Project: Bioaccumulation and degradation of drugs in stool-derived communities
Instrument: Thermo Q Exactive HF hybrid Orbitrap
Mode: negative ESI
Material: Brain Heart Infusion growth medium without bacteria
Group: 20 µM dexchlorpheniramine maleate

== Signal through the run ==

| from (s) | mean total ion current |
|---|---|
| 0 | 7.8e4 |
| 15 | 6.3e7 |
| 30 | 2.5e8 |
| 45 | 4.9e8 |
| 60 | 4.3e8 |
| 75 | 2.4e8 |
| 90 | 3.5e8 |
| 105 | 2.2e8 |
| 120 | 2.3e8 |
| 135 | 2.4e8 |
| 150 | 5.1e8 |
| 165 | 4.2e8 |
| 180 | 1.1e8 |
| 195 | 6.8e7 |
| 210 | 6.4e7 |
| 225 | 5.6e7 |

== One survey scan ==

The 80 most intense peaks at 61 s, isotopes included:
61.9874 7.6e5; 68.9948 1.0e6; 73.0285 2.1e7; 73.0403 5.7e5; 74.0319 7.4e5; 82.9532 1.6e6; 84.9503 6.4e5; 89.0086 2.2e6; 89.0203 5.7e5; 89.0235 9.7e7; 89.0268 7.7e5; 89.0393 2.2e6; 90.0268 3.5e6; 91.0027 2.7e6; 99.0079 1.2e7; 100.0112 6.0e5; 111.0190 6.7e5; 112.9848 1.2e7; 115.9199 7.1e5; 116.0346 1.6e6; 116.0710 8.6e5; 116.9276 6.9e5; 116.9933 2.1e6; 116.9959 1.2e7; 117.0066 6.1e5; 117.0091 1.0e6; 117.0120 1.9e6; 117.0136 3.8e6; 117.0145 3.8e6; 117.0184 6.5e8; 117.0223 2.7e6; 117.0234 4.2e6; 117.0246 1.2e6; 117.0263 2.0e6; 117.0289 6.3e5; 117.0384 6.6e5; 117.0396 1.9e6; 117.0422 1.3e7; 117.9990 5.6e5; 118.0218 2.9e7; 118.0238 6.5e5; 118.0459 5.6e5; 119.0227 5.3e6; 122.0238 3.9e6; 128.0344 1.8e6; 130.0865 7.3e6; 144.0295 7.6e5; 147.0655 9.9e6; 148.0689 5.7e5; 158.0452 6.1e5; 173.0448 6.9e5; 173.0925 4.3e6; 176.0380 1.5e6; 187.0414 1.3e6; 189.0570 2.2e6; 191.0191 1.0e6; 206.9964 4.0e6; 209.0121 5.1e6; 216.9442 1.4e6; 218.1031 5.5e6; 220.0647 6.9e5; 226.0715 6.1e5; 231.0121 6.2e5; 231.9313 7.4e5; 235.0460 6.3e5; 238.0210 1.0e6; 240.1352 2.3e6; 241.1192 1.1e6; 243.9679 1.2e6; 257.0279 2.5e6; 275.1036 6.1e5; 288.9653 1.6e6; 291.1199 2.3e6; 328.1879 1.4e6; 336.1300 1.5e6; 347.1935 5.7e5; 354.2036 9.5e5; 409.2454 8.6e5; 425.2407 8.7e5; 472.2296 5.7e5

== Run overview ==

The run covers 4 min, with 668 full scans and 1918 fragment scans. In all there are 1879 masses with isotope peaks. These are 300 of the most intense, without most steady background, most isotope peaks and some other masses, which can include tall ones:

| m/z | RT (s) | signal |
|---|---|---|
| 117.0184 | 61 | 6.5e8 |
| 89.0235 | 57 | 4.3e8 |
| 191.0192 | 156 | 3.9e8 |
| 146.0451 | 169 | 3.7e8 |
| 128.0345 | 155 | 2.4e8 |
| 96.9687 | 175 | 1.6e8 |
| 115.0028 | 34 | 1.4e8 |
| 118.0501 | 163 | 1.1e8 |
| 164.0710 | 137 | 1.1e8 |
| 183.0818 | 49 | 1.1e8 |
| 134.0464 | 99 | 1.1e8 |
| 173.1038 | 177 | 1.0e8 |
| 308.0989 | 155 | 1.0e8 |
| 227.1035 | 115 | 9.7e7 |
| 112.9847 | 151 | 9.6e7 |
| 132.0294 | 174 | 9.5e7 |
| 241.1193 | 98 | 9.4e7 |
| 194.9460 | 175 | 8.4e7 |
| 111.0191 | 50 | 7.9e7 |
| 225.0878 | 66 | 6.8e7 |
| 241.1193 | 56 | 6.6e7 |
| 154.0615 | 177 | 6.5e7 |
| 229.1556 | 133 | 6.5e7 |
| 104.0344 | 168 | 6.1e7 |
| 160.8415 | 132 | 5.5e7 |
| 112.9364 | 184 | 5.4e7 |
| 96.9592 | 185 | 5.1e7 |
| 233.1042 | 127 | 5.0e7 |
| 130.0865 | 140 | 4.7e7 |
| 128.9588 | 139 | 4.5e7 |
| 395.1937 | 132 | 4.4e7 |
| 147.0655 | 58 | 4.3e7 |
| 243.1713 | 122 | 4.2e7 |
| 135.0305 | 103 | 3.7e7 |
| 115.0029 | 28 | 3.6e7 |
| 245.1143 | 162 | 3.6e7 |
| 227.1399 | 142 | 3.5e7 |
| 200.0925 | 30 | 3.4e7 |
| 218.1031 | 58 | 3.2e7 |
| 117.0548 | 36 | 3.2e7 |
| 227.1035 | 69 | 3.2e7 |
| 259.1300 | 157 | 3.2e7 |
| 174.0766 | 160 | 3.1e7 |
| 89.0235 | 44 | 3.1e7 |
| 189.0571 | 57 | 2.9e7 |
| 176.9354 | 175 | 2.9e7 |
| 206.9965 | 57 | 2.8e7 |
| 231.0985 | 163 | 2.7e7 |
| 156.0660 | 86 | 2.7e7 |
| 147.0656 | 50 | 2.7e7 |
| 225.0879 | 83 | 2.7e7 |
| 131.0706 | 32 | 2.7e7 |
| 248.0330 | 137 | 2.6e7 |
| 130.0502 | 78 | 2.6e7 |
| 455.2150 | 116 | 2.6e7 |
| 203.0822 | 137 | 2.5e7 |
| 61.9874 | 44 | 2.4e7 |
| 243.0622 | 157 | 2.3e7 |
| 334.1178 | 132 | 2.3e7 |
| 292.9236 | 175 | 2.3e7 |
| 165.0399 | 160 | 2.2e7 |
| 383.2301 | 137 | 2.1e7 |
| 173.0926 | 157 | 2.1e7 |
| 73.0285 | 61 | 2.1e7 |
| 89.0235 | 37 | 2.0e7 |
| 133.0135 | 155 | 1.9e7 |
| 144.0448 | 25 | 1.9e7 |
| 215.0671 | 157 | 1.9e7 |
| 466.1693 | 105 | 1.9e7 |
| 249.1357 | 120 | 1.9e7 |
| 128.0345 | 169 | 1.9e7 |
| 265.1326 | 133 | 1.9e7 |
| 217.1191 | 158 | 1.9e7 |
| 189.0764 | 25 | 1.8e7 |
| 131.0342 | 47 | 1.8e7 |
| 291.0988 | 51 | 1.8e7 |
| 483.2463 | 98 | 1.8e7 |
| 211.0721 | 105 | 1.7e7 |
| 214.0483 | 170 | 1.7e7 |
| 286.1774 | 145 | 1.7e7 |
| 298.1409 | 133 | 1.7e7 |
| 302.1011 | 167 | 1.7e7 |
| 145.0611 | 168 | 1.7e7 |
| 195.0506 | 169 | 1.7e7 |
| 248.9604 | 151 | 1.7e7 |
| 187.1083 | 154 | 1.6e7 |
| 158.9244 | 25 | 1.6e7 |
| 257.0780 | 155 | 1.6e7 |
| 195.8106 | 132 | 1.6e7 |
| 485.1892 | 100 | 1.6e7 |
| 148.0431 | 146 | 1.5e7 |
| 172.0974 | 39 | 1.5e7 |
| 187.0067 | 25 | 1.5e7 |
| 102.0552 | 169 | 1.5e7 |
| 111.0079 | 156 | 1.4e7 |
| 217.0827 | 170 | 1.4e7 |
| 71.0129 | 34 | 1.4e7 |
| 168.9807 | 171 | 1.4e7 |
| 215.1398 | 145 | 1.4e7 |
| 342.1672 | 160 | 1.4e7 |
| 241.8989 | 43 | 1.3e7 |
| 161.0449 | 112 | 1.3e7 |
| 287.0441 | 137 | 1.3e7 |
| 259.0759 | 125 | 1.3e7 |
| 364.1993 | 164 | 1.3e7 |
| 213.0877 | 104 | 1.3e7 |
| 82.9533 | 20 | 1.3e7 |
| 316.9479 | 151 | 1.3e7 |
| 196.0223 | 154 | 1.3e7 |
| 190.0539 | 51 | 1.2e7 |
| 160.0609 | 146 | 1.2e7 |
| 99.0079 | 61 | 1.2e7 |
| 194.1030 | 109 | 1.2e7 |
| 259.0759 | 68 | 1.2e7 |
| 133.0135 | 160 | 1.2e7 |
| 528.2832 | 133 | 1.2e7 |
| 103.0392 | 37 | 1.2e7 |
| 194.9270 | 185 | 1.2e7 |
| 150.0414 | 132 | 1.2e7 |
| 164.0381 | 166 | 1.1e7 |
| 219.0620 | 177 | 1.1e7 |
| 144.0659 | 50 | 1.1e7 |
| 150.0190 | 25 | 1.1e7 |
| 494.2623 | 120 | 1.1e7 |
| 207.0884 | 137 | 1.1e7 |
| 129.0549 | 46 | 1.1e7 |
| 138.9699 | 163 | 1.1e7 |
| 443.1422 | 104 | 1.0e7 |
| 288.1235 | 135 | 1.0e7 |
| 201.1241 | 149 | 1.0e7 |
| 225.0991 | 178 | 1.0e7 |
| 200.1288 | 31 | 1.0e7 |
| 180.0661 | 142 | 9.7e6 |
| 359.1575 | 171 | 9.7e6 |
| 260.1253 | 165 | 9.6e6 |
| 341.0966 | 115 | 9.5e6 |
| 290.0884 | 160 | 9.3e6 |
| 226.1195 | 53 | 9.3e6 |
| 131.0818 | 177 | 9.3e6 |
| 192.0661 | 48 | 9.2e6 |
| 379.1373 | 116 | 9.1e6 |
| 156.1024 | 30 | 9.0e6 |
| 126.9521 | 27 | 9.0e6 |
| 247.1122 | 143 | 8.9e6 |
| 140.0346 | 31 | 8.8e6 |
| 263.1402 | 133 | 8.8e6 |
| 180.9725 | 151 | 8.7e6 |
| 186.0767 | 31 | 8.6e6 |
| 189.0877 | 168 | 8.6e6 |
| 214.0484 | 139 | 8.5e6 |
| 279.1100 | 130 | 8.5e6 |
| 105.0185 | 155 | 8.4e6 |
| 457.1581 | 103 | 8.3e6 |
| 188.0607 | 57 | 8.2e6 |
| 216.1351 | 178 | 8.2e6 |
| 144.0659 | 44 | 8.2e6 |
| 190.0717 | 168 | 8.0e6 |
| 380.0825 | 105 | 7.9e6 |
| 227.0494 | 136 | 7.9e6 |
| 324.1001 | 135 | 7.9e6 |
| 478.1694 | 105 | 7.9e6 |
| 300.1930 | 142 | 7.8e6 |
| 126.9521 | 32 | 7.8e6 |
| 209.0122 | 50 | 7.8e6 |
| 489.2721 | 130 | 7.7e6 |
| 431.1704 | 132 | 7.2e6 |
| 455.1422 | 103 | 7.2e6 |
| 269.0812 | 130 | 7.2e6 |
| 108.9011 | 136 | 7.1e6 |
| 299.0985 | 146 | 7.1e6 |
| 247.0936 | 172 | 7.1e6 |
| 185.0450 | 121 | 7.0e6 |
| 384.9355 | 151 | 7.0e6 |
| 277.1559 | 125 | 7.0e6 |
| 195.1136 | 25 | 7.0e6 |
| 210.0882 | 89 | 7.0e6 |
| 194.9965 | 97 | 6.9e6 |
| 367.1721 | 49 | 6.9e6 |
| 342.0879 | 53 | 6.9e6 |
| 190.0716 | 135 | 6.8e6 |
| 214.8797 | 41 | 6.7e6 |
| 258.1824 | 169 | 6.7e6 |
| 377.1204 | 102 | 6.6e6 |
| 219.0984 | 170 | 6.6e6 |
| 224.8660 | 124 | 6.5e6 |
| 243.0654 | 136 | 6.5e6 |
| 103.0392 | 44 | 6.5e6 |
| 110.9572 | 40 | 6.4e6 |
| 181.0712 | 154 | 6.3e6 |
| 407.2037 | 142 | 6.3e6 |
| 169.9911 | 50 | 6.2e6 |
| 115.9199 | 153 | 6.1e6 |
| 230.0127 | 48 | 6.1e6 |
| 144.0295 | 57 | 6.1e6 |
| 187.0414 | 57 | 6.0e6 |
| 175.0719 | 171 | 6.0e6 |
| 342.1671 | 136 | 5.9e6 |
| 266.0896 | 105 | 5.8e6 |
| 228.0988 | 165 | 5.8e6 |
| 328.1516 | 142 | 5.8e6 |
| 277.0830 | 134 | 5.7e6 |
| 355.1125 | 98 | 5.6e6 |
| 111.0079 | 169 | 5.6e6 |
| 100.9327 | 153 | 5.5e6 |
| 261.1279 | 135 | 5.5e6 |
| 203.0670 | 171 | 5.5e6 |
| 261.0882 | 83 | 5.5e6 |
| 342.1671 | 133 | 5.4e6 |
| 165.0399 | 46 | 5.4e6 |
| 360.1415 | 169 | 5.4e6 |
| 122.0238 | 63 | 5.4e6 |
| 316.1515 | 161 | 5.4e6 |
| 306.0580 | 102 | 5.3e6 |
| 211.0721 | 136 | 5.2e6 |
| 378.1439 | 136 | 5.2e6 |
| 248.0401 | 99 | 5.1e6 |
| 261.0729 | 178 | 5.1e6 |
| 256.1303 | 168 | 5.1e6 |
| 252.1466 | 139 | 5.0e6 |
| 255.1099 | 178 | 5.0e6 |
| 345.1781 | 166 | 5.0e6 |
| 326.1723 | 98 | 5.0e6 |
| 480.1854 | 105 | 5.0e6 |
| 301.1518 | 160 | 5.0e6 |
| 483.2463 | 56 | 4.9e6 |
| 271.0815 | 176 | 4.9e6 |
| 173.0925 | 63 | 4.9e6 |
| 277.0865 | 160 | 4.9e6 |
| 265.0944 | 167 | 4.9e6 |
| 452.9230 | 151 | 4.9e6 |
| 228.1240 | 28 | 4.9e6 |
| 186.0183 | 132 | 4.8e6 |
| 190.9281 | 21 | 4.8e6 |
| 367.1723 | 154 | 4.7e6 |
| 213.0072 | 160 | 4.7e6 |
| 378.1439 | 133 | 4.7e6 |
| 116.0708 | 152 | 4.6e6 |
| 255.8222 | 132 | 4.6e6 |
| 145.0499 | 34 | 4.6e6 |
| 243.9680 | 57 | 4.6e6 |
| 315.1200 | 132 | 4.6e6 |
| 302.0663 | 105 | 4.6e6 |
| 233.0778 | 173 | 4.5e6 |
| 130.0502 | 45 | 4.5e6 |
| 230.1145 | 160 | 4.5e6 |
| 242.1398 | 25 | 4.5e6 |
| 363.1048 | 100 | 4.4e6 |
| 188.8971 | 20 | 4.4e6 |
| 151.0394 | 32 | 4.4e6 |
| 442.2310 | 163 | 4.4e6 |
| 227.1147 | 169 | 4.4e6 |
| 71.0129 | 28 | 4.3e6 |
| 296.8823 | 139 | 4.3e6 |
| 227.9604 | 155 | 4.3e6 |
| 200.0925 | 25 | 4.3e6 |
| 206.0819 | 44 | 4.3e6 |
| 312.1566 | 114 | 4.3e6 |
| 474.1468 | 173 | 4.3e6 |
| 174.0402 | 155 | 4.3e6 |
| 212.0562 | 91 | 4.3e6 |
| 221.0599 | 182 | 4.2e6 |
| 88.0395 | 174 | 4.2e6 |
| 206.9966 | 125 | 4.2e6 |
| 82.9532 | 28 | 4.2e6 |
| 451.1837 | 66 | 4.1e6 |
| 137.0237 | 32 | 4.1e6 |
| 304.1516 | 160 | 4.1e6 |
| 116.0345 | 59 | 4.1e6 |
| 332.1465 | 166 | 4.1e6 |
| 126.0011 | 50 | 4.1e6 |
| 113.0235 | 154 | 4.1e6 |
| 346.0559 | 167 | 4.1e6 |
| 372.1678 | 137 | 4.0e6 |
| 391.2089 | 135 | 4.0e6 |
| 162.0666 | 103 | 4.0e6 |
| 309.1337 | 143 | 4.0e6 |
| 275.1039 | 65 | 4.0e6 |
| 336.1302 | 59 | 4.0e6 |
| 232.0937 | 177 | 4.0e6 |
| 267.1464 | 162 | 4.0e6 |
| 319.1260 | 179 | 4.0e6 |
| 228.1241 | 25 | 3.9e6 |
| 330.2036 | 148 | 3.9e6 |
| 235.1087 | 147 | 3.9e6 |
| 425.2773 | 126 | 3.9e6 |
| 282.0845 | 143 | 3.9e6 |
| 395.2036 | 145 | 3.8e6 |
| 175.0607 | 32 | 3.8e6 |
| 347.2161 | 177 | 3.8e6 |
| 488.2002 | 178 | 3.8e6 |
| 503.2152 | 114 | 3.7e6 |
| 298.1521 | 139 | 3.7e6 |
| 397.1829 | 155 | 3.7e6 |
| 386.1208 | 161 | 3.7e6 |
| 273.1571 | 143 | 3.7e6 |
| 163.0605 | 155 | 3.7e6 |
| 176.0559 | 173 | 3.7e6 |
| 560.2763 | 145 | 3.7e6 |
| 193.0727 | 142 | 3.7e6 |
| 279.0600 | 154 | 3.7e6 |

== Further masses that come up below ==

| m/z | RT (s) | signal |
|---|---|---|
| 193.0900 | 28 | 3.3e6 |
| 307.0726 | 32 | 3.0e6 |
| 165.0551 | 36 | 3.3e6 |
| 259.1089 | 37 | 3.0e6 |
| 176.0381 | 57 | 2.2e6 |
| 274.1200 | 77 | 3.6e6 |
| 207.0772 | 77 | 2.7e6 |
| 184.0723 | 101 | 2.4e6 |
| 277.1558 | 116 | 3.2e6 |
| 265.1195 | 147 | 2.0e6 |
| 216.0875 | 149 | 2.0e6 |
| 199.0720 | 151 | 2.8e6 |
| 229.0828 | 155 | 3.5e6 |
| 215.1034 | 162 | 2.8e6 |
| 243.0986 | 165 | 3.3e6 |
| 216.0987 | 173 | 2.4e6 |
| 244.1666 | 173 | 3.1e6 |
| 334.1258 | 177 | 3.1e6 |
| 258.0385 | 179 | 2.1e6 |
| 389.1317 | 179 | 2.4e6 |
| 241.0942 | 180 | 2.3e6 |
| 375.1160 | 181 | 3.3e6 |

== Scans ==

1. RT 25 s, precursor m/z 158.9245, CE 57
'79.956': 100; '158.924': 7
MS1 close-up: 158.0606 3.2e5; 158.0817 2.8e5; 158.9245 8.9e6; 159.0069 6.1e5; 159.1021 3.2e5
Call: [M-H]- of CH4O3S3, probably (sulfodisulfanyl)methane, CSSS(=O)(=O)O.
Candidates for CH4O3S3 [M-H]-, with the chance of each:
(sulfodisulfanyl)methane, CSSS(=O)(=O)O, p=74%
none of these, p=26%

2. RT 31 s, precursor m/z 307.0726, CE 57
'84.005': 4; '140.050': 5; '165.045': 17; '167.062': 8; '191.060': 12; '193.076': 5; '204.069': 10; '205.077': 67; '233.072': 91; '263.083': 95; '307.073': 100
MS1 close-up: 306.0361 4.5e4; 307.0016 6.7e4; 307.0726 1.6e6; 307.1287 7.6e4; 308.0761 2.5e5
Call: [M-H]- of C17H12N2O4, probably Flazin, O=C(O)c1cc2c([nH]c3ccccc32)c(-c2ccc(CO)o2)n1.
Annotated peaks:
140.050 C10H6N-
167.062 C11H7N2-
191.060 C13H7N2-
193.076 C13H9N2-
205.077 C14H9N2-
233.072 C15H9N2O- (loss of C2H2O3)
263.083 C16H11N2O2- (loss of CO2)
307.073 precursor
Candidates for C17H12N2O4 [M-H]-, with the chance of each:
Flazin, O=C(O)c1cc2c([nH]c3ccccc32)c(-c2ccc(CO)o2)n1, p=75%
none of these, p=25%

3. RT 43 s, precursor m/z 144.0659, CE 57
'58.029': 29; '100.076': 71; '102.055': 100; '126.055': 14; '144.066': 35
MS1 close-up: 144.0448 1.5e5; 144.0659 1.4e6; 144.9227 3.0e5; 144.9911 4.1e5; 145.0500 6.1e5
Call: [M-H]- of C6H11NO3, probably 4-acetamidobutanoate, CC(=O)NCCCC(=O)O. Likely class: Carboxylic acids and derivatives.
Annotated peaks:
58.029 C2H4NO- (loss of C4H6O2)
100.076 C5H10NO- (loss of CO2)
102.055 C4H8NO2- (loss of C2H2O)
126.055 C6H8NO2- (loss of H2O)
144.066 precursor
Candidates for C6H11NO3 [M-H]-, with the chance of each:
4-acetamidobutanoate, CC(=O)NCCCC(=O)O, p=89%
none of these, p=11%

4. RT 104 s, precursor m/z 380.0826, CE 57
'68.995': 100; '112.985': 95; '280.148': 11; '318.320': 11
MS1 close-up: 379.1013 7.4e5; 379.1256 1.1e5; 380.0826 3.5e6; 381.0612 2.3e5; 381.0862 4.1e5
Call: [M+CF3COO]- of C10H13N5O4, probably Adenosine, Nc1ncnc2c1ncn2C1OC(CO)C(O)C1O. This ion alone may not settle the call.
Annotated peaks:
68.995 CF3-
112.985 C2F3O2-

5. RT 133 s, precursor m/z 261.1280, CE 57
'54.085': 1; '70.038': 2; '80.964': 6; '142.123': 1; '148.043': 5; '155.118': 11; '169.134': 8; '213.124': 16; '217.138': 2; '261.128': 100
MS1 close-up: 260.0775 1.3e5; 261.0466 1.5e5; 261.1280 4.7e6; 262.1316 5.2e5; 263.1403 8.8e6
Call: Tentatively Leu-met, CSCCC(NC(=O)C(N)CC(C)C)C(=O)O or a related isomer (C11H22N2O3S, [M-H]-). Likely class: Carboxylic acids and derivatives.
Annotated peaks:
80.964 HO3S-
142.123 C8H16NO-
148.043 C5H10NO2S-
155.118 C8H15N2O-
169.134 C9H17N2O- (loss of C2H4O2S)
213.124 C10H17N2O3- (loss of CH4S)
217.138 C10H21N2OS- (loss of CO2)
261.128 precursor
Candidates for C11H22N2O3S [M-H]-, with the chance of each:
H-Ile-Met-OH, CCC(C)C(N)C(=O)NC(CCSC)C(=O)O, p=18%
Leu-met, CSCCC(NC(=O)C(N)CC(C)C)C(=O)O, p=18%
none of these, p=64%

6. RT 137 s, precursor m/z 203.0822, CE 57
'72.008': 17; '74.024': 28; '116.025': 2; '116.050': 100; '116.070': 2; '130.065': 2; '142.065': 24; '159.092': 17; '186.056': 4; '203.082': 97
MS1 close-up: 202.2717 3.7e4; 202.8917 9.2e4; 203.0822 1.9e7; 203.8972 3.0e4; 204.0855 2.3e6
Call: Tryptophan, C11H12N2O2, [M-H]-, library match (level 2). SMILES NC(Cc1c[nH]c2ccccc12)C(=O)O.
Annotated peaks:
72.008 C2H2NO2-
74.024 C2H4NO2- glycinate
116.050 C8H6N- (loss of C3H5NO2)
130.065 C9H8N- (loss of C2H3NO2)
142.065 C10H8N- (loss of CH3NO2)
159.092 C10H11N2- (loss of CO2)
186.056 C11H8NO2- (loss of NH3)
203.082 precursor

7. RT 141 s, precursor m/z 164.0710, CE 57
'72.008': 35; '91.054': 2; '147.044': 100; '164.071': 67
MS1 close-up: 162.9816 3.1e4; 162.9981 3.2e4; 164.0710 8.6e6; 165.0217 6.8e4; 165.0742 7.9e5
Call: Phenylalanine, NC(Cc1ccccc1)C(=O)O; C9H11NO2, [M-H]-. No standard was run. Likely class: Carboxylic acids and derivatives.
Annotated peaks:
72.008 C2H2NO2- (loss of C7H8)
147.044 C9H7O2- (loss of NH3)
164.071 precursor
Candidates for C9H11NO2 [M-H]-, with the chance of each:
Phenylalanine, NC(Cc1ccccc1)C(=O)O, p=97%
none of these, p=3%

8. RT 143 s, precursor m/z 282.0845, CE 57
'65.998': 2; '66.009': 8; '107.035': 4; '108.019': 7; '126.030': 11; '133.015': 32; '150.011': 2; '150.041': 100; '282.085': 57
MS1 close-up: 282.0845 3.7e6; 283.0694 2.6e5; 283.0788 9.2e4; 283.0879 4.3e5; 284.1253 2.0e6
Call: C10H13N5O5, seen as [M-H]-. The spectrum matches Guanosine, Nc1nc(=O)c2ncn(C3OC(CO)C(O)C3O)c2[nH]1 (MSI level 2). Isomers are not excluded.
Annotated peaks:
108.019 C4H2N3O-
126.030 C4H4N3O2-
150.041 C5H4N5O-
282.085 precursor

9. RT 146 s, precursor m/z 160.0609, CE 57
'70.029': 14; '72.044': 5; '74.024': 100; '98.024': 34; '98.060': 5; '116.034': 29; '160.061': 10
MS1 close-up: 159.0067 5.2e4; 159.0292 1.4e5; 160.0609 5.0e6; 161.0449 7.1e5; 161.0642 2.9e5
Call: C6H11NO4, [M-H]-, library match (level 2). SMILES O=C(O)C(NC(C)=O)C(C)O.
Annotated peaks:
70.029 C3H4NO- (loss of C3H6O3)
72.044 C3H6NO- (loss of C3H4O3)
74.024 C2H4NO2- glycinate
98.024 C4H4NO2- (loss of C2H6O2)
116.034 C4H6NO3- (loss of C2H4O)
160.061 precursor

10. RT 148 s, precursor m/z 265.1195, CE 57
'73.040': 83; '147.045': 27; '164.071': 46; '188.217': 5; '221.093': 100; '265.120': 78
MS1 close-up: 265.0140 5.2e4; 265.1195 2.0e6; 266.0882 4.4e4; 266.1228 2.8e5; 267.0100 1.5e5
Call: [M-H]- of C13H18N2O4: H-Thr-Phe-OH, CC(O)C(N)C(=O)NC(Cc1ccccc1)C(=O)O, or an isomer much like it. Likely class: Carboxylic acids and derivatives.
Annotated peaks:
73.040 C2H5N2O-
147.045 C9H7O2-
164.071 C9H10NO2-
221.093 C11H13N2O3- (loss of C2H4O)
265.120 precursor

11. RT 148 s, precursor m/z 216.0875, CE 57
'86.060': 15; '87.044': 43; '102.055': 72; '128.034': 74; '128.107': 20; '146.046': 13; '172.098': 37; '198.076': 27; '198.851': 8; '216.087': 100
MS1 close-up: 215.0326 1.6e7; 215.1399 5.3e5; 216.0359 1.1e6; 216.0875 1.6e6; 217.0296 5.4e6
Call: [M-H]- of C9H15NO5, probably 2-(butanoylamino)pentanedioic acid, CCCC(=O)NC(CCC(=O)O)C(=O)O.
Annotated peaks:
86.060 C4H8NO-
87.044 C4H7O2-
102.055 C4H8NO2-
128.034 C5H6NO3- (loss of C4H8O2)
128.107 C7H14NO- (loss of C2O4)
146.046 C5H8NO4- (loss of C4H6O)
172.098 C8H14NO3- (loss of CO2)
198.076 C9H12NO4- (loss of H2O)
216.087 precursor
Candidates for C9H15NO5 [M-H]-, with the chance of each:
2-(butanoylamino)pentanedioic acid, CCCC(=O)NC(CCC(=O)O)C(=O)O, p=72%
2-(2-methylpropanoylamino)pentanedioic acid, CC(C)C(=O)NC(CCC(=O)O)C(=O)O (in silico), p=5%
none of these, p=23%

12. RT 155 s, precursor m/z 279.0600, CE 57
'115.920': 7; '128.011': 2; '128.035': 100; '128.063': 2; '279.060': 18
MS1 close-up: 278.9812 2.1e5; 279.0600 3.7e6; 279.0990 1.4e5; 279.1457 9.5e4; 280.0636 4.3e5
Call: Tentatively PyroGlu-Glu, O=C(O)CCC(NC(=O)C1CCC(=O)N1)C(=O)O or a related isomer (C10H14N2O6, [M+Na-2H]-). Likely class: Carboxylic acids and derivatives. This ion alone may not settle the call.
Annotated peaks:
128.035 C5H6NO3-
279.060 precursor

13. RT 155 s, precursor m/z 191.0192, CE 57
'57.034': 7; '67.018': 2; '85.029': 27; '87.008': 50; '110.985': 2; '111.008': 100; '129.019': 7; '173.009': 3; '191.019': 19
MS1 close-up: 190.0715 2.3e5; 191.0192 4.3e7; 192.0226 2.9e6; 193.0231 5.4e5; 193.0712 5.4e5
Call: [M-H]- of Citric acid (C6H8O7); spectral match. O=C(O)CC(O)(CC(=O)O)C(=O)O. Compound class: Carboxylic acids and derivatives.
Annotated peaks:
57.034 C3H5O-
85.029 C4H5O2-
87.008 C3H3O3-
111.008 C5H3O3- (loss of CH4O4)
129.019 C5H5O4- (loss of CH2O3)
173.009 C6H5O6- (loss of H2O)
191.019 precursor

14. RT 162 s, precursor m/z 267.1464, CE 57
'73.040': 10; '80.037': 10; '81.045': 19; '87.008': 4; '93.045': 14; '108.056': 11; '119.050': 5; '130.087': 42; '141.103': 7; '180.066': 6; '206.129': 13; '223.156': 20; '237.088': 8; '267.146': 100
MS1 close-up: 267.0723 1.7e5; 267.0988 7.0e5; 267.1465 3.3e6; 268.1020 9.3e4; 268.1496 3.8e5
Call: Tentatively Histidinyl-Leucine, CC(C)CC(NC(=O)C(N)Cc1c[nH]cn1)C(=O)O or a related isomer (C12H20N4O3, [M-H]-). Likely class: Carboxylic acids and derivatives.
Annotated peaks:
73.040 C2H5N2O-
81.045 C4H5N2-
87.008 C3H3O3-
93.045 C5H5N2-
108.056 C5H6N3-
119.050 C8H7O-
130.087 C6H12NO2-
141.103 C7H13N2O-
180.066 C9H10NO3- (loss of C3H9N3)
206.129 C11H16N3O- (loss of CH3NO2)
223.156 C11H19N4O- (loss of CO2)
267.146 precursor
Candidates for C12H20N4O3 [M-H]-, with the chance of each:
Histidinyl-Leucine, CC(C)CC(NC(=O)C(N)Cc1c[nH]cn1)C(=O)O, p=26%
Histidinyl-Isoleucine, CCC(C)C(NC(=O)C(N)Cc1c[nH]cn1)C(=O)O, p=16%
none of these, p=58%

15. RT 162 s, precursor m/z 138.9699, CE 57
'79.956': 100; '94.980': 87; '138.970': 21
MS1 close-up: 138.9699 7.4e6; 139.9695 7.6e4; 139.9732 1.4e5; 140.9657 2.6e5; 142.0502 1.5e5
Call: [M-H]- of C2H4O5S, probably Sulfoacetic acid, O=C(O)CS(=O)(=O)O. Likely class: Organic sulfonic acids and derivatives.
Annotated peaks:
94.980 CH3O3S- (loss of CO2)
138.970 precursor
Candidates for C2H4O5S [M-H]-, with the chance of each:
Sulfoacetic acid, O=C(O)CS(=O)(=O)O, p=80%
none of these, p=20%

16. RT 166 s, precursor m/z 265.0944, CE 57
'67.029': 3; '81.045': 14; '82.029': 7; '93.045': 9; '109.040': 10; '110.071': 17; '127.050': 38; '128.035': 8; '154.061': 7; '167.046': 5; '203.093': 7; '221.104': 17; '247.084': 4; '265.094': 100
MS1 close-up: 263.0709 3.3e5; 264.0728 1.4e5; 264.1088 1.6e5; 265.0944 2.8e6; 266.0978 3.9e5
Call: Likely O=C1CCC(C(=O)NC(Cc2cnc[nH]2)C(=O)O)N1 or a close isomer (C11H14N4O4, [M-H]-). Likely class: Carboxylic acids and derivatives.
Annotated peaks:
67.029 C3H3N2-
81.045 C4H5N2-
82.029 C4H4NO-
93.045 C5H5N2-
109.040 C5H5N2O-
110.071 C5H8N3-
127.050 C5H7N2O2-
128.035 C5H6NO3-
154.061 C6H8N3O2-
167.046 C7H7N2O3- (loss of C4H6N2O)
203.093 C10H11N4O- (loss of CH2O3)
221.104 C10H13N4O2- (loss of CO2)
247.084 C11H11N4O3- (loss of H2O)
265.094 precursor

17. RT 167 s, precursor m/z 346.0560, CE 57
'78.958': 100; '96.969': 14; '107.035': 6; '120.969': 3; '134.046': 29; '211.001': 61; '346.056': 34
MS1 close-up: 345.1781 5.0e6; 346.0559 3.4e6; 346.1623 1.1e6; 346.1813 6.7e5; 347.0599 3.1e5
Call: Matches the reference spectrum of 3'-AMP. Formula C10H14N5O7P, ion [M-H]-, structure Nc1ncnc2c1ncn2C1OC(CO)C(OP(=O)(O)O)C1O.
Annotated peaks:
78.958 O3P- metaphosphate
96.969 H2O4P- dihydrogen phosphate
120.969 C2H2O4P-
346.056 precursor

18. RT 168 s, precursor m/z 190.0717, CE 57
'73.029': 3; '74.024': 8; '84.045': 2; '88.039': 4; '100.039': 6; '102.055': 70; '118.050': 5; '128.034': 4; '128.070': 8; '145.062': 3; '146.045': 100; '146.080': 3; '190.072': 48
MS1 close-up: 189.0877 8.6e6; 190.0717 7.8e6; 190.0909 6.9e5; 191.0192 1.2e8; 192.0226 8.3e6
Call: Tentatively N-lactoylthreonine, CC(O)C(=O)NC(C(=O)O)C(C)O (C7H13NO5, [M-H]-). Likely class: Carboxylic acids and derivatives.
Annotated peaks:
74.024 C2H4NO2-
100.039 C4H6NO2- (loss of C3H6O3)
102.055 C4H8NO2- (loss of C3H4O3)
118.050 C4H8NO3- (loss of C3H4O2)
128.034 C5H6NO3- (loss of C2H6O2)
128.070 C6H10NO2- (loss of CH2O3)
146.045 C5H8NO4- (loss of C2H4O)
190.072 precursor
Candidates for C7H13NO5 [M-H]-, with the chance of each:
N-lactoylthreonine, CC(O)C(=O)NC(C(=O)O)C(C)O, p=65%
none of these, p=35%

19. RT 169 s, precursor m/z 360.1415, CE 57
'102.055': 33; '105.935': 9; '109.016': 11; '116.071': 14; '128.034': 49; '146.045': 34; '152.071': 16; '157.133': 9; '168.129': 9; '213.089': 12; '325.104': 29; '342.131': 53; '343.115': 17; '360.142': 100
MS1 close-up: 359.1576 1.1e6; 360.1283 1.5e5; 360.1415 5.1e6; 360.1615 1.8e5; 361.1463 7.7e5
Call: Tentatively Asp-Val-Glu, CC(C)C(NC(=O)C(N)CC(=O)O)C(=O)NC(CCC(=O)O)C(=O)O or a related isomer (C14H23N3O8, [M-H]-). Likely class: Polypeptides.
Annotated peaks:
102.055 C4H8NO2-
116.071 C5H10NO2-
128.034 C5H6NO3-
146.045 C5H8NO4-
152.071 C8H10NO2-
157.133 C8H17N2O-
325.104 C14H17N2O7- (loss of H2O + NH3)
342.131 C14H20N3O7- (loss of H2O)
343.115 C14H19N2O8- (loss of NH3)
360.142 precursor

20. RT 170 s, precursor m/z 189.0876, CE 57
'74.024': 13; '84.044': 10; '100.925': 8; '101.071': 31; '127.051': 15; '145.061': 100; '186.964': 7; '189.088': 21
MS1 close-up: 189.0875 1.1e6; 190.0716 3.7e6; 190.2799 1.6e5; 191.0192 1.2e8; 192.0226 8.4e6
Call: Tentatively alanyl-threonine, CC(N)C(=O)NC(C(=O)O)C(C)O or a related isomer (C7H14N2O4, [M-H]-). Likely class: Carboxylic acids and derivatives.
Annotated peaks:
74.024 C2H4NO2-
84.044 C4H6NO-
101.071 C4H9N2O- (loss of C3H4O3)
127.051 C5H7N2O2- (loss of C2H6O2)
145.061 C5H9N2O3- (loss of C2H4O)
189.088 precursor

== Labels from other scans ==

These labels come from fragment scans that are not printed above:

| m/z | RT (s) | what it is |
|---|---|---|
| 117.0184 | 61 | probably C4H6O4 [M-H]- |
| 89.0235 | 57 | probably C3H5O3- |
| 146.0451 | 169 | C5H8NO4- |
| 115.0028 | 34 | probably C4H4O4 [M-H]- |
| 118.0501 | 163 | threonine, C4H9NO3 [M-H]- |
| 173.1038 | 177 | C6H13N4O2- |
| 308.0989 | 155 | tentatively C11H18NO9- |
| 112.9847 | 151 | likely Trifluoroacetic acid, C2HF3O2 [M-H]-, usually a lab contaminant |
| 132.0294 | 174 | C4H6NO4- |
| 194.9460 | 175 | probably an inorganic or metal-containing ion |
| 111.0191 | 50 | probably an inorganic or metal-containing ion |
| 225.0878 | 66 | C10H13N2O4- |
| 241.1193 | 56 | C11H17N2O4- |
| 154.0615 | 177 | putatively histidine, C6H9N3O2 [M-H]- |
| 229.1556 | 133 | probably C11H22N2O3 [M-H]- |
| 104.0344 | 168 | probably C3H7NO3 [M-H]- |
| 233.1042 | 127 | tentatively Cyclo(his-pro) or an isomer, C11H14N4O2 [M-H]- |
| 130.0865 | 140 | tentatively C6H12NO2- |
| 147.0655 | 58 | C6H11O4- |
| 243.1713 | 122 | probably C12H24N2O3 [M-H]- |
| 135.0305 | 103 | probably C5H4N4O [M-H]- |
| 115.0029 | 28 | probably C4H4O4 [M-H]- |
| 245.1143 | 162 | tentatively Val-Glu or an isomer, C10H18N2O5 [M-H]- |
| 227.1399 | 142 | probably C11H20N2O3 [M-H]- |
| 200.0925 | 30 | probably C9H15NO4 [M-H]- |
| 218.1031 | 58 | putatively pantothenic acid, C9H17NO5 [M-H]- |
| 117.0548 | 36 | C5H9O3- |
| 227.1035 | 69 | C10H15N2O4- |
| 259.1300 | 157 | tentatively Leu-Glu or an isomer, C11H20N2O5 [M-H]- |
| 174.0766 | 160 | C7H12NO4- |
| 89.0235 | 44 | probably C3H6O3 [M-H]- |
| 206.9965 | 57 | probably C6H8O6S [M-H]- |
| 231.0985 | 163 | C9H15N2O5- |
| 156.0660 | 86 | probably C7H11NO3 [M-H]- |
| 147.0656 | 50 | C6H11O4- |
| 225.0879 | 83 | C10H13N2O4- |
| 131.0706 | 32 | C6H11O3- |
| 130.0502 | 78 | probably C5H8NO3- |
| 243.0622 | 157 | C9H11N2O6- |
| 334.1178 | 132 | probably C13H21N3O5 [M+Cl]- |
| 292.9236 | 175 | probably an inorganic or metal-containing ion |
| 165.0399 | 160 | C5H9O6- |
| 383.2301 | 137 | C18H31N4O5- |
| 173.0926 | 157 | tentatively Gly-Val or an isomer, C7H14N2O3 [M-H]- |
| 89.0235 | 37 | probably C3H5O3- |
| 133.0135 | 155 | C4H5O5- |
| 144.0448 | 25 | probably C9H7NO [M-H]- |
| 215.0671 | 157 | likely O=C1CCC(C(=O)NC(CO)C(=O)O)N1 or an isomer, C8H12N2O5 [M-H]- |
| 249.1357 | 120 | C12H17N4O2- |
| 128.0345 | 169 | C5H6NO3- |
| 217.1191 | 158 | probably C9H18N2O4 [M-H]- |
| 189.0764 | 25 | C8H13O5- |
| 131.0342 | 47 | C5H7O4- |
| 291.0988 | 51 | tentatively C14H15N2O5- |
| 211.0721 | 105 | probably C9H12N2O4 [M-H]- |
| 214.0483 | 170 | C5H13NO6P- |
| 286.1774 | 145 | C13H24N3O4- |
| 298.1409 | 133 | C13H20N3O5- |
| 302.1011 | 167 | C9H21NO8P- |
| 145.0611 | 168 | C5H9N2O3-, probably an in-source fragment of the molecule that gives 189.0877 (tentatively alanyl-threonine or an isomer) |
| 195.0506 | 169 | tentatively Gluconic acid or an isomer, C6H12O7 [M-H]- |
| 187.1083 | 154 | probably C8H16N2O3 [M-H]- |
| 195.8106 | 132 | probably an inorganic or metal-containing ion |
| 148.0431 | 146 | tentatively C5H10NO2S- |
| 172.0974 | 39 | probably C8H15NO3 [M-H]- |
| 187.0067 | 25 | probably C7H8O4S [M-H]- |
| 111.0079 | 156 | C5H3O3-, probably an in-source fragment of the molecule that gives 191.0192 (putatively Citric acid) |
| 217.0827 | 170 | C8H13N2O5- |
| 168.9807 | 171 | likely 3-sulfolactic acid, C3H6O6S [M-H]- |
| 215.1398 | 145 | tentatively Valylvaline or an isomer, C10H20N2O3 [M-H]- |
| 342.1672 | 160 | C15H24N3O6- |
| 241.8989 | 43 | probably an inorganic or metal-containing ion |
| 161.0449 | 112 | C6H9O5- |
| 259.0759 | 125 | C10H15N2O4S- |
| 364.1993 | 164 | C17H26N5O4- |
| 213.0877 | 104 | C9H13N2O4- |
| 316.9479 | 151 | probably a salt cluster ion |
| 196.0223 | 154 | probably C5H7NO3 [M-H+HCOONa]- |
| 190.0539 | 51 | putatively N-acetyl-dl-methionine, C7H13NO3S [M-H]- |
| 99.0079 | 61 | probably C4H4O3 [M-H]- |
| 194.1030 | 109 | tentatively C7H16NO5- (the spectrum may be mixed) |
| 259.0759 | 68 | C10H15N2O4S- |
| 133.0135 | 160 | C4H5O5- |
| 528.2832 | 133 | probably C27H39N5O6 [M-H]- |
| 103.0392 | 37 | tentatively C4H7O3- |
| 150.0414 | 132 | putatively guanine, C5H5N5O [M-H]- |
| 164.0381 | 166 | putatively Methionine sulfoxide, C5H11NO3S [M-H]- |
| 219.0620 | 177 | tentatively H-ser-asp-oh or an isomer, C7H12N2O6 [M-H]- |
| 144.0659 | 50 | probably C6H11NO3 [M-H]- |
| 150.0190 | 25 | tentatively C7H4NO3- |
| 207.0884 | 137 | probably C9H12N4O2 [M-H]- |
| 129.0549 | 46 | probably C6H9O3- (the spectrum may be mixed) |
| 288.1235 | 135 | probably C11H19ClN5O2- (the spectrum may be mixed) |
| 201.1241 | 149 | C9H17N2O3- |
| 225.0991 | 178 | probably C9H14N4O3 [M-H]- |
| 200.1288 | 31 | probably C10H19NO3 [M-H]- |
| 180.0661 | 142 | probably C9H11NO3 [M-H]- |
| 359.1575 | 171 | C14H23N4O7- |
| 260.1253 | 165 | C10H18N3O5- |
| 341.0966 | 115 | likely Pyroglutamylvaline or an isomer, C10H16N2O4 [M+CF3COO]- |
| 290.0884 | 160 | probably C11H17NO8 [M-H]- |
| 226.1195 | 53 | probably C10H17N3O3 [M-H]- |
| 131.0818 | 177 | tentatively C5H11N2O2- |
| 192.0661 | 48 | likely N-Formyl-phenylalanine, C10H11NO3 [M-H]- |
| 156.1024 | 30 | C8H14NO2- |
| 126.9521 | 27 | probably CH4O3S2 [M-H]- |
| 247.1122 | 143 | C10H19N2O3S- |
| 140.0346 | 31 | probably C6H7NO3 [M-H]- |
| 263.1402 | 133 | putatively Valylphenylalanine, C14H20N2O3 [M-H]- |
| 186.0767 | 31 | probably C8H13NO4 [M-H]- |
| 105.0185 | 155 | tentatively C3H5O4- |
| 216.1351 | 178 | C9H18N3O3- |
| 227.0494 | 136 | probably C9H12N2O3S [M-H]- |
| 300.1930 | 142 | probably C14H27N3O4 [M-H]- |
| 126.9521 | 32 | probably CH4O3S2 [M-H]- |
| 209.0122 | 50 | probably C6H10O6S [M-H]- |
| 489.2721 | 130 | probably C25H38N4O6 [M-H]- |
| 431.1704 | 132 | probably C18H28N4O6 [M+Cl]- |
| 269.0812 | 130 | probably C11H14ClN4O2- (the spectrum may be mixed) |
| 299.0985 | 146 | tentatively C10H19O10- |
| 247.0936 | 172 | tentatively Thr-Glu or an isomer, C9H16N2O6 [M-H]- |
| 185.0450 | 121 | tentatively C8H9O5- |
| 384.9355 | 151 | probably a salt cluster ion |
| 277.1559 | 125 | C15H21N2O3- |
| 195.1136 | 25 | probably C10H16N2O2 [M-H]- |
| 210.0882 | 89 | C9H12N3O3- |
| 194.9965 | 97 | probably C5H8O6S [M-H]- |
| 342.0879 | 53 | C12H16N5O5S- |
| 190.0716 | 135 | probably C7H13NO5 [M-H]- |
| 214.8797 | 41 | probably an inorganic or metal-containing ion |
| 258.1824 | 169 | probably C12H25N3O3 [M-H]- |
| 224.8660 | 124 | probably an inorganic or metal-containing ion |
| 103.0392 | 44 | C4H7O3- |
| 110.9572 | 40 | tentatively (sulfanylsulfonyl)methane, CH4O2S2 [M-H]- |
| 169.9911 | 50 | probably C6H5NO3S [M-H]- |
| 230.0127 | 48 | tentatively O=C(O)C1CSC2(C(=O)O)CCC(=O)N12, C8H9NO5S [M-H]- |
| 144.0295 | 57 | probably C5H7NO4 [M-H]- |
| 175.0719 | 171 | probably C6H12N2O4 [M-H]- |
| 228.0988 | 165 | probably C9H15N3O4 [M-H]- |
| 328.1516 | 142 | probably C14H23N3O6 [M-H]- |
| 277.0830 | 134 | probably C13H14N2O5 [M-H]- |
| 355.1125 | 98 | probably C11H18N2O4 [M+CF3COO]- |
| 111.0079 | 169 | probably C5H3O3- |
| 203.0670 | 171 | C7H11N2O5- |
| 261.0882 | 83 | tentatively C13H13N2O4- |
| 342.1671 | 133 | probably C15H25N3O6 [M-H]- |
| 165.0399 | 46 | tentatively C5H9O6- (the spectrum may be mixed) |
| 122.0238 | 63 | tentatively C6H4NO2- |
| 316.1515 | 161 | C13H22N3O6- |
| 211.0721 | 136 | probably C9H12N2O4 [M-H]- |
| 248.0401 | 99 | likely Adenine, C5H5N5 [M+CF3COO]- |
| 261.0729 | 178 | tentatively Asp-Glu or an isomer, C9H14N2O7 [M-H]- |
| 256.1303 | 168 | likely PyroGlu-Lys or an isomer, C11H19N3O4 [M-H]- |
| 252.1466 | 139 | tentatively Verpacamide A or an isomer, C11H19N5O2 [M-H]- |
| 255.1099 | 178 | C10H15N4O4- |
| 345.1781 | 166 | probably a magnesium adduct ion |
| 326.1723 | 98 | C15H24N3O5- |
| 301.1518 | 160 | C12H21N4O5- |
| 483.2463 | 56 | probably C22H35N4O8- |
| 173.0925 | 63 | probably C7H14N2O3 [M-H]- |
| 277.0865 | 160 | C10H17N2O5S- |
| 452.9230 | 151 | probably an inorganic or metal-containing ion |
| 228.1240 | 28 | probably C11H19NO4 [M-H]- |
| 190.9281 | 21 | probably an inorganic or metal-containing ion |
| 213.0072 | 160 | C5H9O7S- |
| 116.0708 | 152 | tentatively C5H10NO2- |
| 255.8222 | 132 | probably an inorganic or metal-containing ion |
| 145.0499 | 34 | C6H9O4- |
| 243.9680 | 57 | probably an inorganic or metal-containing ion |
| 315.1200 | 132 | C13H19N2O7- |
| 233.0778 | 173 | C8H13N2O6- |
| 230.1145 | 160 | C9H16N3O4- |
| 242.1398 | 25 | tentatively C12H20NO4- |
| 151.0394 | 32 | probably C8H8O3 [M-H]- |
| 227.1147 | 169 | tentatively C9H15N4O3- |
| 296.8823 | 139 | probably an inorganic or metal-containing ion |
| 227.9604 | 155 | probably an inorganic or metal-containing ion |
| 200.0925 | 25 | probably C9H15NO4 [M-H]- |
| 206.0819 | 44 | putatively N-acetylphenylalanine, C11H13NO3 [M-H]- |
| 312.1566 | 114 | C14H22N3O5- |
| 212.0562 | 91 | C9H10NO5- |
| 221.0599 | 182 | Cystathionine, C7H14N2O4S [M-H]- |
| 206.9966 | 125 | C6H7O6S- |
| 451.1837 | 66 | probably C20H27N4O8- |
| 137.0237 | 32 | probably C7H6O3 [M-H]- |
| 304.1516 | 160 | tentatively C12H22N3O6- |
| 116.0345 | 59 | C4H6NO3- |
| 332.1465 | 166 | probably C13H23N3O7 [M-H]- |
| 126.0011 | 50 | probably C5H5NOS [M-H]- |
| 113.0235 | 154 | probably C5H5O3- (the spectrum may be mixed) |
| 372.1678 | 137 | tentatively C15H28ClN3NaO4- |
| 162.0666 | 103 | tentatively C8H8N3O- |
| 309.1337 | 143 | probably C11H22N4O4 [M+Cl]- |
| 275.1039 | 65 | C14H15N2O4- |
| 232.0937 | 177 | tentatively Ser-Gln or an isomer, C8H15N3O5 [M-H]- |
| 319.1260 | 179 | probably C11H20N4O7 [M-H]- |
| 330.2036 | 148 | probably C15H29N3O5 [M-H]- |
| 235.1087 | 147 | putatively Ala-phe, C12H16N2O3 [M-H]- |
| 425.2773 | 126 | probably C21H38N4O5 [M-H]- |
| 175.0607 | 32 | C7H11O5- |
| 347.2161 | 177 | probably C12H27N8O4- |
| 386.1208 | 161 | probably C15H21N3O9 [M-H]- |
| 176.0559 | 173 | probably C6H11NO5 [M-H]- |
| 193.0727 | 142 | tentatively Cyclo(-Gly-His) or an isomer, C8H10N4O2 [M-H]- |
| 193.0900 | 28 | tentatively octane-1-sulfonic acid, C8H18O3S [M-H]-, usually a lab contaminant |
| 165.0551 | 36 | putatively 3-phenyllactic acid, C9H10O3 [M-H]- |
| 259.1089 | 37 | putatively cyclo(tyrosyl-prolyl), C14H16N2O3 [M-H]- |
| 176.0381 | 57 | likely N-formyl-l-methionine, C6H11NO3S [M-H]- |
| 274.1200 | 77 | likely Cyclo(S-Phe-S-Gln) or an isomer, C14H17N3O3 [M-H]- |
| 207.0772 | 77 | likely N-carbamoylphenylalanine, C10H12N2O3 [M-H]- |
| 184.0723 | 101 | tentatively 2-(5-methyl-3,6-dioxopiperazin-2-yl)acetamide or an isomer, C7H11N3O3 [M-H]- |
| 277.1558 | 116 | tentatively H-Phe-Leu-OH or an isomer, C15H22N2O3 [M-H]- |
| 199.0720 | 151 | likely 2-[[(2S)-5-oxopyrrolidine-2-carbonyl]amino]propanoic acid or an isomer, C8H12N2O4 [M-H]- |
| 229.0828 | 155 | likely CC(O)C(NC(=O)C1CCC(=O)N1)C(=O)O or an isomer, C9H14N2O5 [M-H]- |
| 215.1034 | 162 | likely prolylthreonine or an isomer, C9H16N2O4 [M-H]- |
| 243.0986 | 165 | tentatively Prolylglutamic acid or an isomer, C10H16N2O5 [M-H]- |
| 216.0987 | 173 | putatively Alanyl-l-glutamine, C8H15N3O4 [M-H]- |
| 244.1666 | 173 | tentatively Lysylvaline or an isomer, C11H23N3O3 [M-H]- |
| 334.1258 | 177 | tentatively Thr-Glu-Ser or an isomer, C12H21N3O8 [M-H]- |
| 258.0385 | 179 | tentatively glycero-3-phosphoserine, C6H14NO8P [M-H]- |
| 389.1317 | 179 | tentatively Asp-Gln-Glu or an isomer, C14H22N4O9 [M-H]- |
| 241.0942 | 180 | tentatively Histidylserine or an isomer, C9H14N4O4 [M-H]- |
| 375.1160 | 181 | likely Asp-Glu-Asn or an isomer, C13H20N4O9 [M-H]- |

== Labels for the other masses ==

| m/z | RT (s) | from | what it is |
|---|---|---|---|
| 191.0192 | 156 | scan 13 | putatively Citric acid, C6H8O7 [M-H]- |
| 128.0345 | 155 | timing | probably [M-H]- of the molecule that gives 196.0223 (C5H7NO3) |
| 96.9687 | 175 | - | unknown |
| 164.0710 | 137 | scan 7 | Phenylalanine, C9H11NO2 [M-H]- |
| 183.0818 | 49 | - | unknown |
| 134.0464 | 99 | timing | probably [M-H]- of the molecule that gives 248.0401 (likely Adenine) |
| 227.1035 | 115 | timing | probably [M-H]- of the molecule that gives 341.0966 (likely Pyroglutamylvaline or an isomer) |
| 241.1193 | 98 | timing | probably [M-H]- of the molecule that gives 355.1125 (C11H18N2O4) |
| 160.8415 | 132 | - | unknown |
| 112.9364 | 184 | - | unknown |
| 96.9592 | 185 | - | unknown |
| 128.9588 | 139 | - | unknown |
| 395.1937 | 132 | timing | probably [M-H]- of the molecule that gives 431.1704 (C18H28N4O6) |
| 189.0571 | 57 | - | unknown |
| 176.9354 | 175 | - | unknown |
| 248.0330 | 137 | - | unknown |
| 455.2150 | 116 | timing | probably [2M-H]- of the molecule that gives 341.0966 (likely Pyroglutamylvaline or an isomer) |
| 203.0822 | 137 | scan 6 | putatively Tryptophan, C11H12N2O2 [M-H]- |
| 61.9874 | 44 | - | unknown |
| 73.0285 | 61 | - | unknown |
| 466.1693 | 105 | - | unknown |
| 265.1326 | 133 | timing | probably [M+Cl]- of the molecule that gives 229.1556 (C11H22N2O3) |
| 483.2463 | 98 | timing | probably [2M-H]- of the molecule that gives 355.1125 (C11H18N2O4) |
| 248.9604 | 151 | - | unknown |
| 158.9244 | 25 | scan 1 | likely (sulfodisulfanyl)methane, CH4O3S3 [M-H]- |
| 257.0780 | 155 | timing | probably [M-H]- of the molecule that gives 279.0600 (tentatively PyroGlu-Glu or an isomer) |
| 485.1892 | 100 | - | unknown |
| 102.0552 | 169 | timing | probably an in-source fragment of the molecule that gives 190.0717 (tentatively N-lactoylthreonine) |
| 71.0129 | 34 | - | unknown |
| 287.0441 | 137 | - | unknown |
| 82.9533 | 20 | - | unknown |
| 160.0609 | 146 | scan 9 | putatively CC(=O)NC(C(=O)O)C(C)O, C6H11NO4 [M-H]- |
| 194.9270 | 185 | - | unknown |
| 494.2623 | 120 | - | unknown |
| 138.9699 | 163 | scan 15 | likely Sulfoacetic acid, C2H4O5S [M-H]- |
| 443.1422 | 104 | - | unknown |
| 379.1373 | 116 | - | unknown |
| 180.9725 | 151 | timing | probably [M-H+HCOONa]- of the molecule that gives 112.9847 (likely Trifluoroacetic acid), usually a lab contaminant |
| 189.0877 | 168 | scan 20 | tentatively alanyl-threonine or an isomer, C7H14N2O4 [M-H]- |
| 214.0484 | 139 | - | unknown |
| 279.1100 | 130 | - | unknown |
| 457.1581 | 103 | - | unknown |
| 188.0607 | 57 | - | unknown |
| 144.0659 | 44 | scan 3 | likely 4-acetamidobutanoate, C6H11NO3 [M-H]- |
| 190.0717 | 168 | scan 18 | tentatively N-lactoylthreonine, C7H13NO5 [M-H]- |
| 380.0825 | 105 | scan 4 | likely Adenosine, C10H13N5O4 [M+CF3COO]- |
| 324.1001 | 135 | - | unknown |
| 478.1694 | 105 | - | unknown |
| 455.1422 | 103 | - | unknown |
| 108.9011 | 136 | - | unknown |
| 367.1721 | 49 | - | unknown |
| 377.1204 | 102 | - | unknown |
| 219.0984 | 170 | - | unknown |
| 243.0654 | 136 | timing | probably [M+Cl]- of the molecule that gives 207.0884 (C9H12N4O2) |
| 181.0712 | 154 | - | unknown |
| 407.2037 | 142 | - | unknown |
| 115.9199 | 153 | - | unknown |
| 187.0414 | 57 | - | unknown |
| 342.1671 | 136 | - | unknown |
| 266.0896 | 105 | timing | probably [M-H]- of the molecule that gives 380.0825 (likely Adenosine) |
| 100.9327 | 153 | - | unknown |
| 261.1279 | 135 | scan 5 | tentatively Leu-met or an isomer, C11H22N2O3S [M-H]- |
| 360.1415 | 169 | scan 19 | tentatively Asp-Val-Glu or an isomer, C14H23N3O8 [M-H]- |
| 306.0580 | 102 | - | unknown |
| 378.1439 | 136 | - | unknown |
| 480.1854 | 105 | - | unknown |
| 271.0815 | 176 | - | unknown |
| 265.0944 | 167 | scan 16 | likely O=C1CCC(C(=O)NC(Cc2cnc[nH]2)C(=O)O)N1 or an isomer, C11H14N4O4 [M-H]- |
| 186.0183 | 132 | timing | probably [M+Cl]- of the molecule that gives 150.0414 (putatively guanine) |
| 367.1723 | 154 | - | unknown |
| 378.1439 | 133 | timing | probably [M+Cl]- of the molecule that gives 342.1671 (C15H25N3O6) |
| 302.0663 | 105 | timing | probably [M+Cl]- of the molecule that gives 380.0825 (likely Adenosine) |
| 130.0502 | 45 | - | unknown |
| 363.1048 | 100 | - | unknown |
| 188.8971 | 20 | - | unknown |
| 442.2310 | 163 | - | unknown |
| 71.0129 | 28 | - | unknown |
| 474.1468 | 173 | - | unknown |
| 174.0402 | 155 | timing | probably [M+HCOO]- of the molecule that gives 196.0223 (C5H7NO3) |
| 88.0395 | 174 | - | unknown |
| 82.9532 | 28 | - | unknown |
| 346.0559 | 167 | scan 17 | putatively 3'-AMP, C10H14N5O7P [M-H]- |
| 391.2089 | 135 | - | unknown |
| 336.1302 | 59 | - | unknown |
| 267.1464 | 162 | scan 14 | tentatively Histidinyl-Leucine or an isomer, C12H20N4O3 [M-H]- |
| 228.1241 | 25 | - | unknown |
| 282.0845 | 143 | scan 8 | putatively Guanosine, C10H13N5O5 [M-H]- |
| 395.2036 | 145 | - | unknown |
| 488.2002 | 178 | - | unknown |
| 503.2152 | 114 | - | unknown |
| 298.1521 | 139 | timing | probably [M+HCOO]- of the molecule that gives 252.1466 (tentatively Verpacamide A or an isomer) |
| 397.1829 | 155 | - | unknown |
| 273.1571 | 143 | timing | probably [M-H]- of the molecule that gives 309.1337 (C11H22N4O4) |
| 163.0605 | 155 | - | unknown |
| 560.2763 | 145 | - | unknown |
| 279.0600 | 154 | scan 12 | tentatively PyroGlu-Glu or an isomer, C10H14N2O6 [M+Na-2H]- |
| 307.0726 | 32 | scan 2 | likely Flazin, C17H12N2O4 [M-H]- |
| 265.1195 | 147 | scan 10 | H-Thr-Phe-OH or an isomer, C13H18N2O4 [M-H]- |
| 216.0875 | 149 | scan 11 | likely 2-(butanoylamino)pentanedioic acid, C9H15NO5 [M-H]- |

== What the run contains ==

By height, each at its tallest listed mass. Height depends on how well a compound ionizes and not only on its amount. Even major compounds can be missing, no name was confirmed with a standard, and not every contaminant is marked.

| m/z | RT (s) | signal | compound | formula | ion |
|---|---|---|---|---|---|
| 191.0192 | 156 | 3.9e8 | putatively Citric acid | C6H8O7 | [M-H]- |
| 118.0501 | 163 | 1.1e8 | threonine | C4H9NO3 | [M-H]- |
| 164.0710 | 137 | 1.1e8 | Phenylalanine | C9H11NO2 | [M-H]- |
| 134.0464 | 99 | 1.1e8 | likely Adenine | C5H5N5 | probably [M-H]- |
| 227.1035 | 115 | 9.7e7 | likely Pyroglutamylvaline or an isomer | C10H16N2O4 | probably [M-H]- |
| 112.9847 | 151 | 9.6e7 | likely Trifluoroacetic acid, usually a lab contaminant | C2HF3O2 | [M-H]- |
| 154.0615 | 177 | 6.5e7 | putatively histidine | C6H9N3O2 | [M-H]- |
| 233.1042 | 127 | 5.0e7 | tentatively Cyclo(his-pro) or an isomer | C11H14N4O2 | [M-H]- |
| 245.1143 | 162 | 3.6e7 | tentatively Val-Glu or an isomer | C10H18N2O5 | [M-H]- |
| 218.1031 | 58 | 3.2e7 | putatively pantothenic acid | C9H17NO5 | [M-H]- |
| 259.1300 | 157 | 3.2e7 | tentatively Leu-Glu or an isomer | C11H20N2O5 | [M-H]- |
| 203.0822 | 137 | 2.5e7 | putatively Tryptophan | C11H12N2O2 | [M-H]- |
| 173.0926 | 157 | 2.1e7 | tentatively Gly-Val or an isomer | C7H14N2O3 | [M-H]- |
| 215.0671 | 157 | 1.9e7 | likely O=C1CCC(C(=O)NC(CO)C(=O)O)N1 or an isomer | C8H12N2O5 | [M-H]- |
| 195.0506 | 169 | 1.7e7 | tentatively Gluconic acid or an isomer | C6H12O7 | [M-H]- |
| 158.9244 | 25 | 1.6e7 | likely (sulfodisulfanyl)methane | CH4O3S3 | [M-H]- |
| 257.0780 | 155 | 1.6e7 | tentatively PyroGlu-Glu or an isomer | C10H14N2O6 | probably [M-H]- |
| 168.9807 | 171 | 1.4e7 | likely 3-sulfolactic acid | C3H6O6S | [M-H]- |
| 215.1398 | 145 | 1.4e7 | tentatively Valylvaline or an isomer | C10H20N2O3 | [M-H]- |
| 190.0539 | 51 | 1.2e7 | putatively N-acetyl-dl-methionine | C7H13NO3S | [M-H]- |
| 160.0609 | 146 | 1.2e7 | putatively CC(=O)NC(C(=O)O)C(C)O | C6H11NO4 | [M-H]- |
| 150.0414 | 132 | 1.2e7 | putatively guanine | C5H5N5O | [M-H]- |
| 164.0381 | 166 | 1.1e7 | putatively Methionine sulfoxide | C5H11NO3S | [M-H]- |
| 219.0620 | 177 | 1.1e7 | tentatively H-ser-asp-oh or an isomer | C7H12N2O6 | [M-H]- |
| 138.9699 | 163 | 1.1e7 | likely Sulfoacetic acid | C2H4O5S | [M-H]- |
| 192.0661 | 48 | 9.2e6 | likely N-Formyl-phenylalanine | C10H11NO3 | [M-H]- |
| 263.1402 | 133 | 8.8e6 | putatively Valylphenylalanine | C14H20N2O3 | [M-H]- |
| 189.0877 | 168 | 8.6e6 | tentatively alanyl-threonine or an isomer | C7H14N2O4 | [M-H]- |
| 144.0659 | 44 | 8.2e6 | likely 4-acetamidobutanoate | C6H11NO3 | [M-H]- |
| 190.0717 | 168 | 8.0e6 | tentatively N-lactoylthreonine | C7H13NO5 | [M-H]- |
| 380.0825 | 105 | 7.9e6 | likely Adenosine | C10H13N5O4 | [M+CF3COO]- |
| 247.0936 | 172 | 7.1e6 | tentatively Thr-Glu or an isomer | C9H16N2O6 | [M-H]- |
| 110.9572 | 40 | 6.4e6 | tentatively (sulfanylsulfonyl)methane | CH4O2S2 | [M-H]- |
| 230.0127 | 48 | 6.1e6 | tentatively O=C(O)C1CSC2(C(=O)O)CCC(=O)N12 | C8H9NO5S | [M-H]- |
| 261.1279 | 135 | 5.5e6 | tentatively Leu-met or an isomer | C11H22N2O3S | [M-H]- |
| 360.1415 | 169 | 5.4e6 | tentatively Asp-Val-Glu or an isomer | C14H23N3O8 | [M-H]- |
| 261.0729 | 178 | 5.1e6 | tentatively Asp-Glu or an isomer | C9H14N2O7 | [M-H]- |
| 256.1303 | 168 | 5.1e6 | likely PyroGlu-Lys or an isomer | C11H19N3O4 | [M-H]- |
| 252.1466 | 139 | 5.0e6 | tentatively Verpacamide A or an isomer | C11H19N5O2 | [M-H]- |
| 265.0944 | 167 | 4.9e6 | likely O=C1CCC(C(=O)NC(Cc2cnc[nH]2)C(=O)O)N1 or an isomer | C11H14N4O4 | [M-H]- |
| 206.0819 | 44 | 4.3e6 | putatively N-acetylphenylalanine | C11H13NO3 | [M-H]- |
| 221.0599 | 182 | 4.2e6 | Cystathionine | C7H14N2O4S | [M-H]- |
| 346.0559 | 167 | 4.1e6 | putatively 3'-AMP | C10H14N5O7P | [M-H]- |
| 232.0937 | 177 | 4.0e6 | tentatively Ser-Gln or an isomer | C8H15N3O5 | [M-H]- |
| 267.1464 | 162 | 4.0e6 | tentatively Histidinyl-Leucine or an isomer | C12H20N4O3 | [M-H]- |
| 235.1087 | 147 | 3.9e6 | putatively Ala-phe | C12H16N2O3 | [M-H]- |
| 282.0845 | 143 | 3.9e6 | putatively Guanosine | C10H13N5O5 | [M-H]- |
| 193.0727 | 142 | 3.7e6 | tentatively Cyclo(-Gly-His) or an isomer | C8H10N4O2 | [M-H]- |
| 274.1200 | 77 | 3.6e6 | likely Cyclo(S-Phe-S-Gln) or an isomer | C14H17N3O3 | [M-H]- |
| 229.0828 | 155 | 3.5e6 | likely CC(O)C(NC(=O)C1CCC(=O)N1)C(=O)O or an isomer | C9H14N2O5 | [M-H]- |
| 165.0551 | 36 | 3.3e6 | putatively 3-phenyllactic acid | C9H10O3 | [M-H]- |
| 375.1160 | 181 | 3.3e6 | likely Asp-Glu-Asn or an isomer | C13H20N4O9 | [M-H]- |
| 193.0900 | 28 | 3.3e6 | tentatively octane-1-sulfonic acid, usually a lab contaminant | C8H18O3S | [M-H]- |
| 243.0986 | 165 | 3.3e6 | tentatively Prolylglutamic acid or an isomer | C10H16N2O5 | [M-H]- |
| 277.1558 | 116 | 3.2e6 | tentatively H-Phe-Leu-OH or an isomer | C15H22N2O3 | [M-H]- |
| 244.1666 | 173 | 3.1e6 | tentatively Lysylvaline or an isomer | C11H23N3O3 | [M-H]- |
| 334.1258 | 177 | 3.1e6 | tentatively Thr-Glu-Ser or an isomer | C12H21N3O8 | [M-H]- |
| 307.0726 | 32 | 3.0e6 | likely Flazin | C17H12N2O4 | [M-H]- |
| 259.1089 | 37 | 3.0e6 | putatively cyclo(tyrosyl-prolyl) | C14H16N2O3 | [M-H]- |
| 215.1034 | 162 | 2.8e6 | likely prolylthreonine or an isomer | C9H16N2O4 | [M-H]- |
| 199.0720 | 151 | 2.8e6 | likely 2-[[(2S)-5-oxopyrrolidine-2-carbonyl]amino]propanoic acid or an isomer | C8H12N2O4 | [M-H]- |
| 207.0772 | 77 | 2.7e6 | likely N-carbamoylphenylalanine | C10H12N2O3 | [M-H]- |
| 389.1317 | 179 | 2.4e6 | tentatively Asp-Gln-Glu or an isomer | C14H22N4O9 | [M-H]- |
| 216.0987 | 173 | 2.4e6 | putatively Alanyl-l-glutamine | C8H15N3O4 | [M-H]- |
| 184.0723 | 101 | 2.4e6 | tentatively 2-(5-methyl-3,6-dioxopiperazin-2-yl)acetamide or an isomer | C7H11N3O3 | [M-H]- |
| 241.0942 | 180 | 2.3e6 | tentatively Histidylserine or an isomer | C9H14N4O4 | [M-H]- |
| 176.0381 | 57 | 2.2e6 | likely N-formyl-l-methionine | C6H11NO3S | [M-H]- |
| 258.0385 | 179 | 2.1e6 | tentatively glycero-3-phosphoserine | C6H14NO8P | [M-H]- |
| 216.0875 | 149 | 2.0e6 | likely 2-(butanoylamino)pentanedioic acid | C9H15NO5 | [M-H]- |
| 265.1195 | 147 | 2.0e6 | H-Thr-Phe-OH or an isomer | C13H18N2O4 | [M-H]- |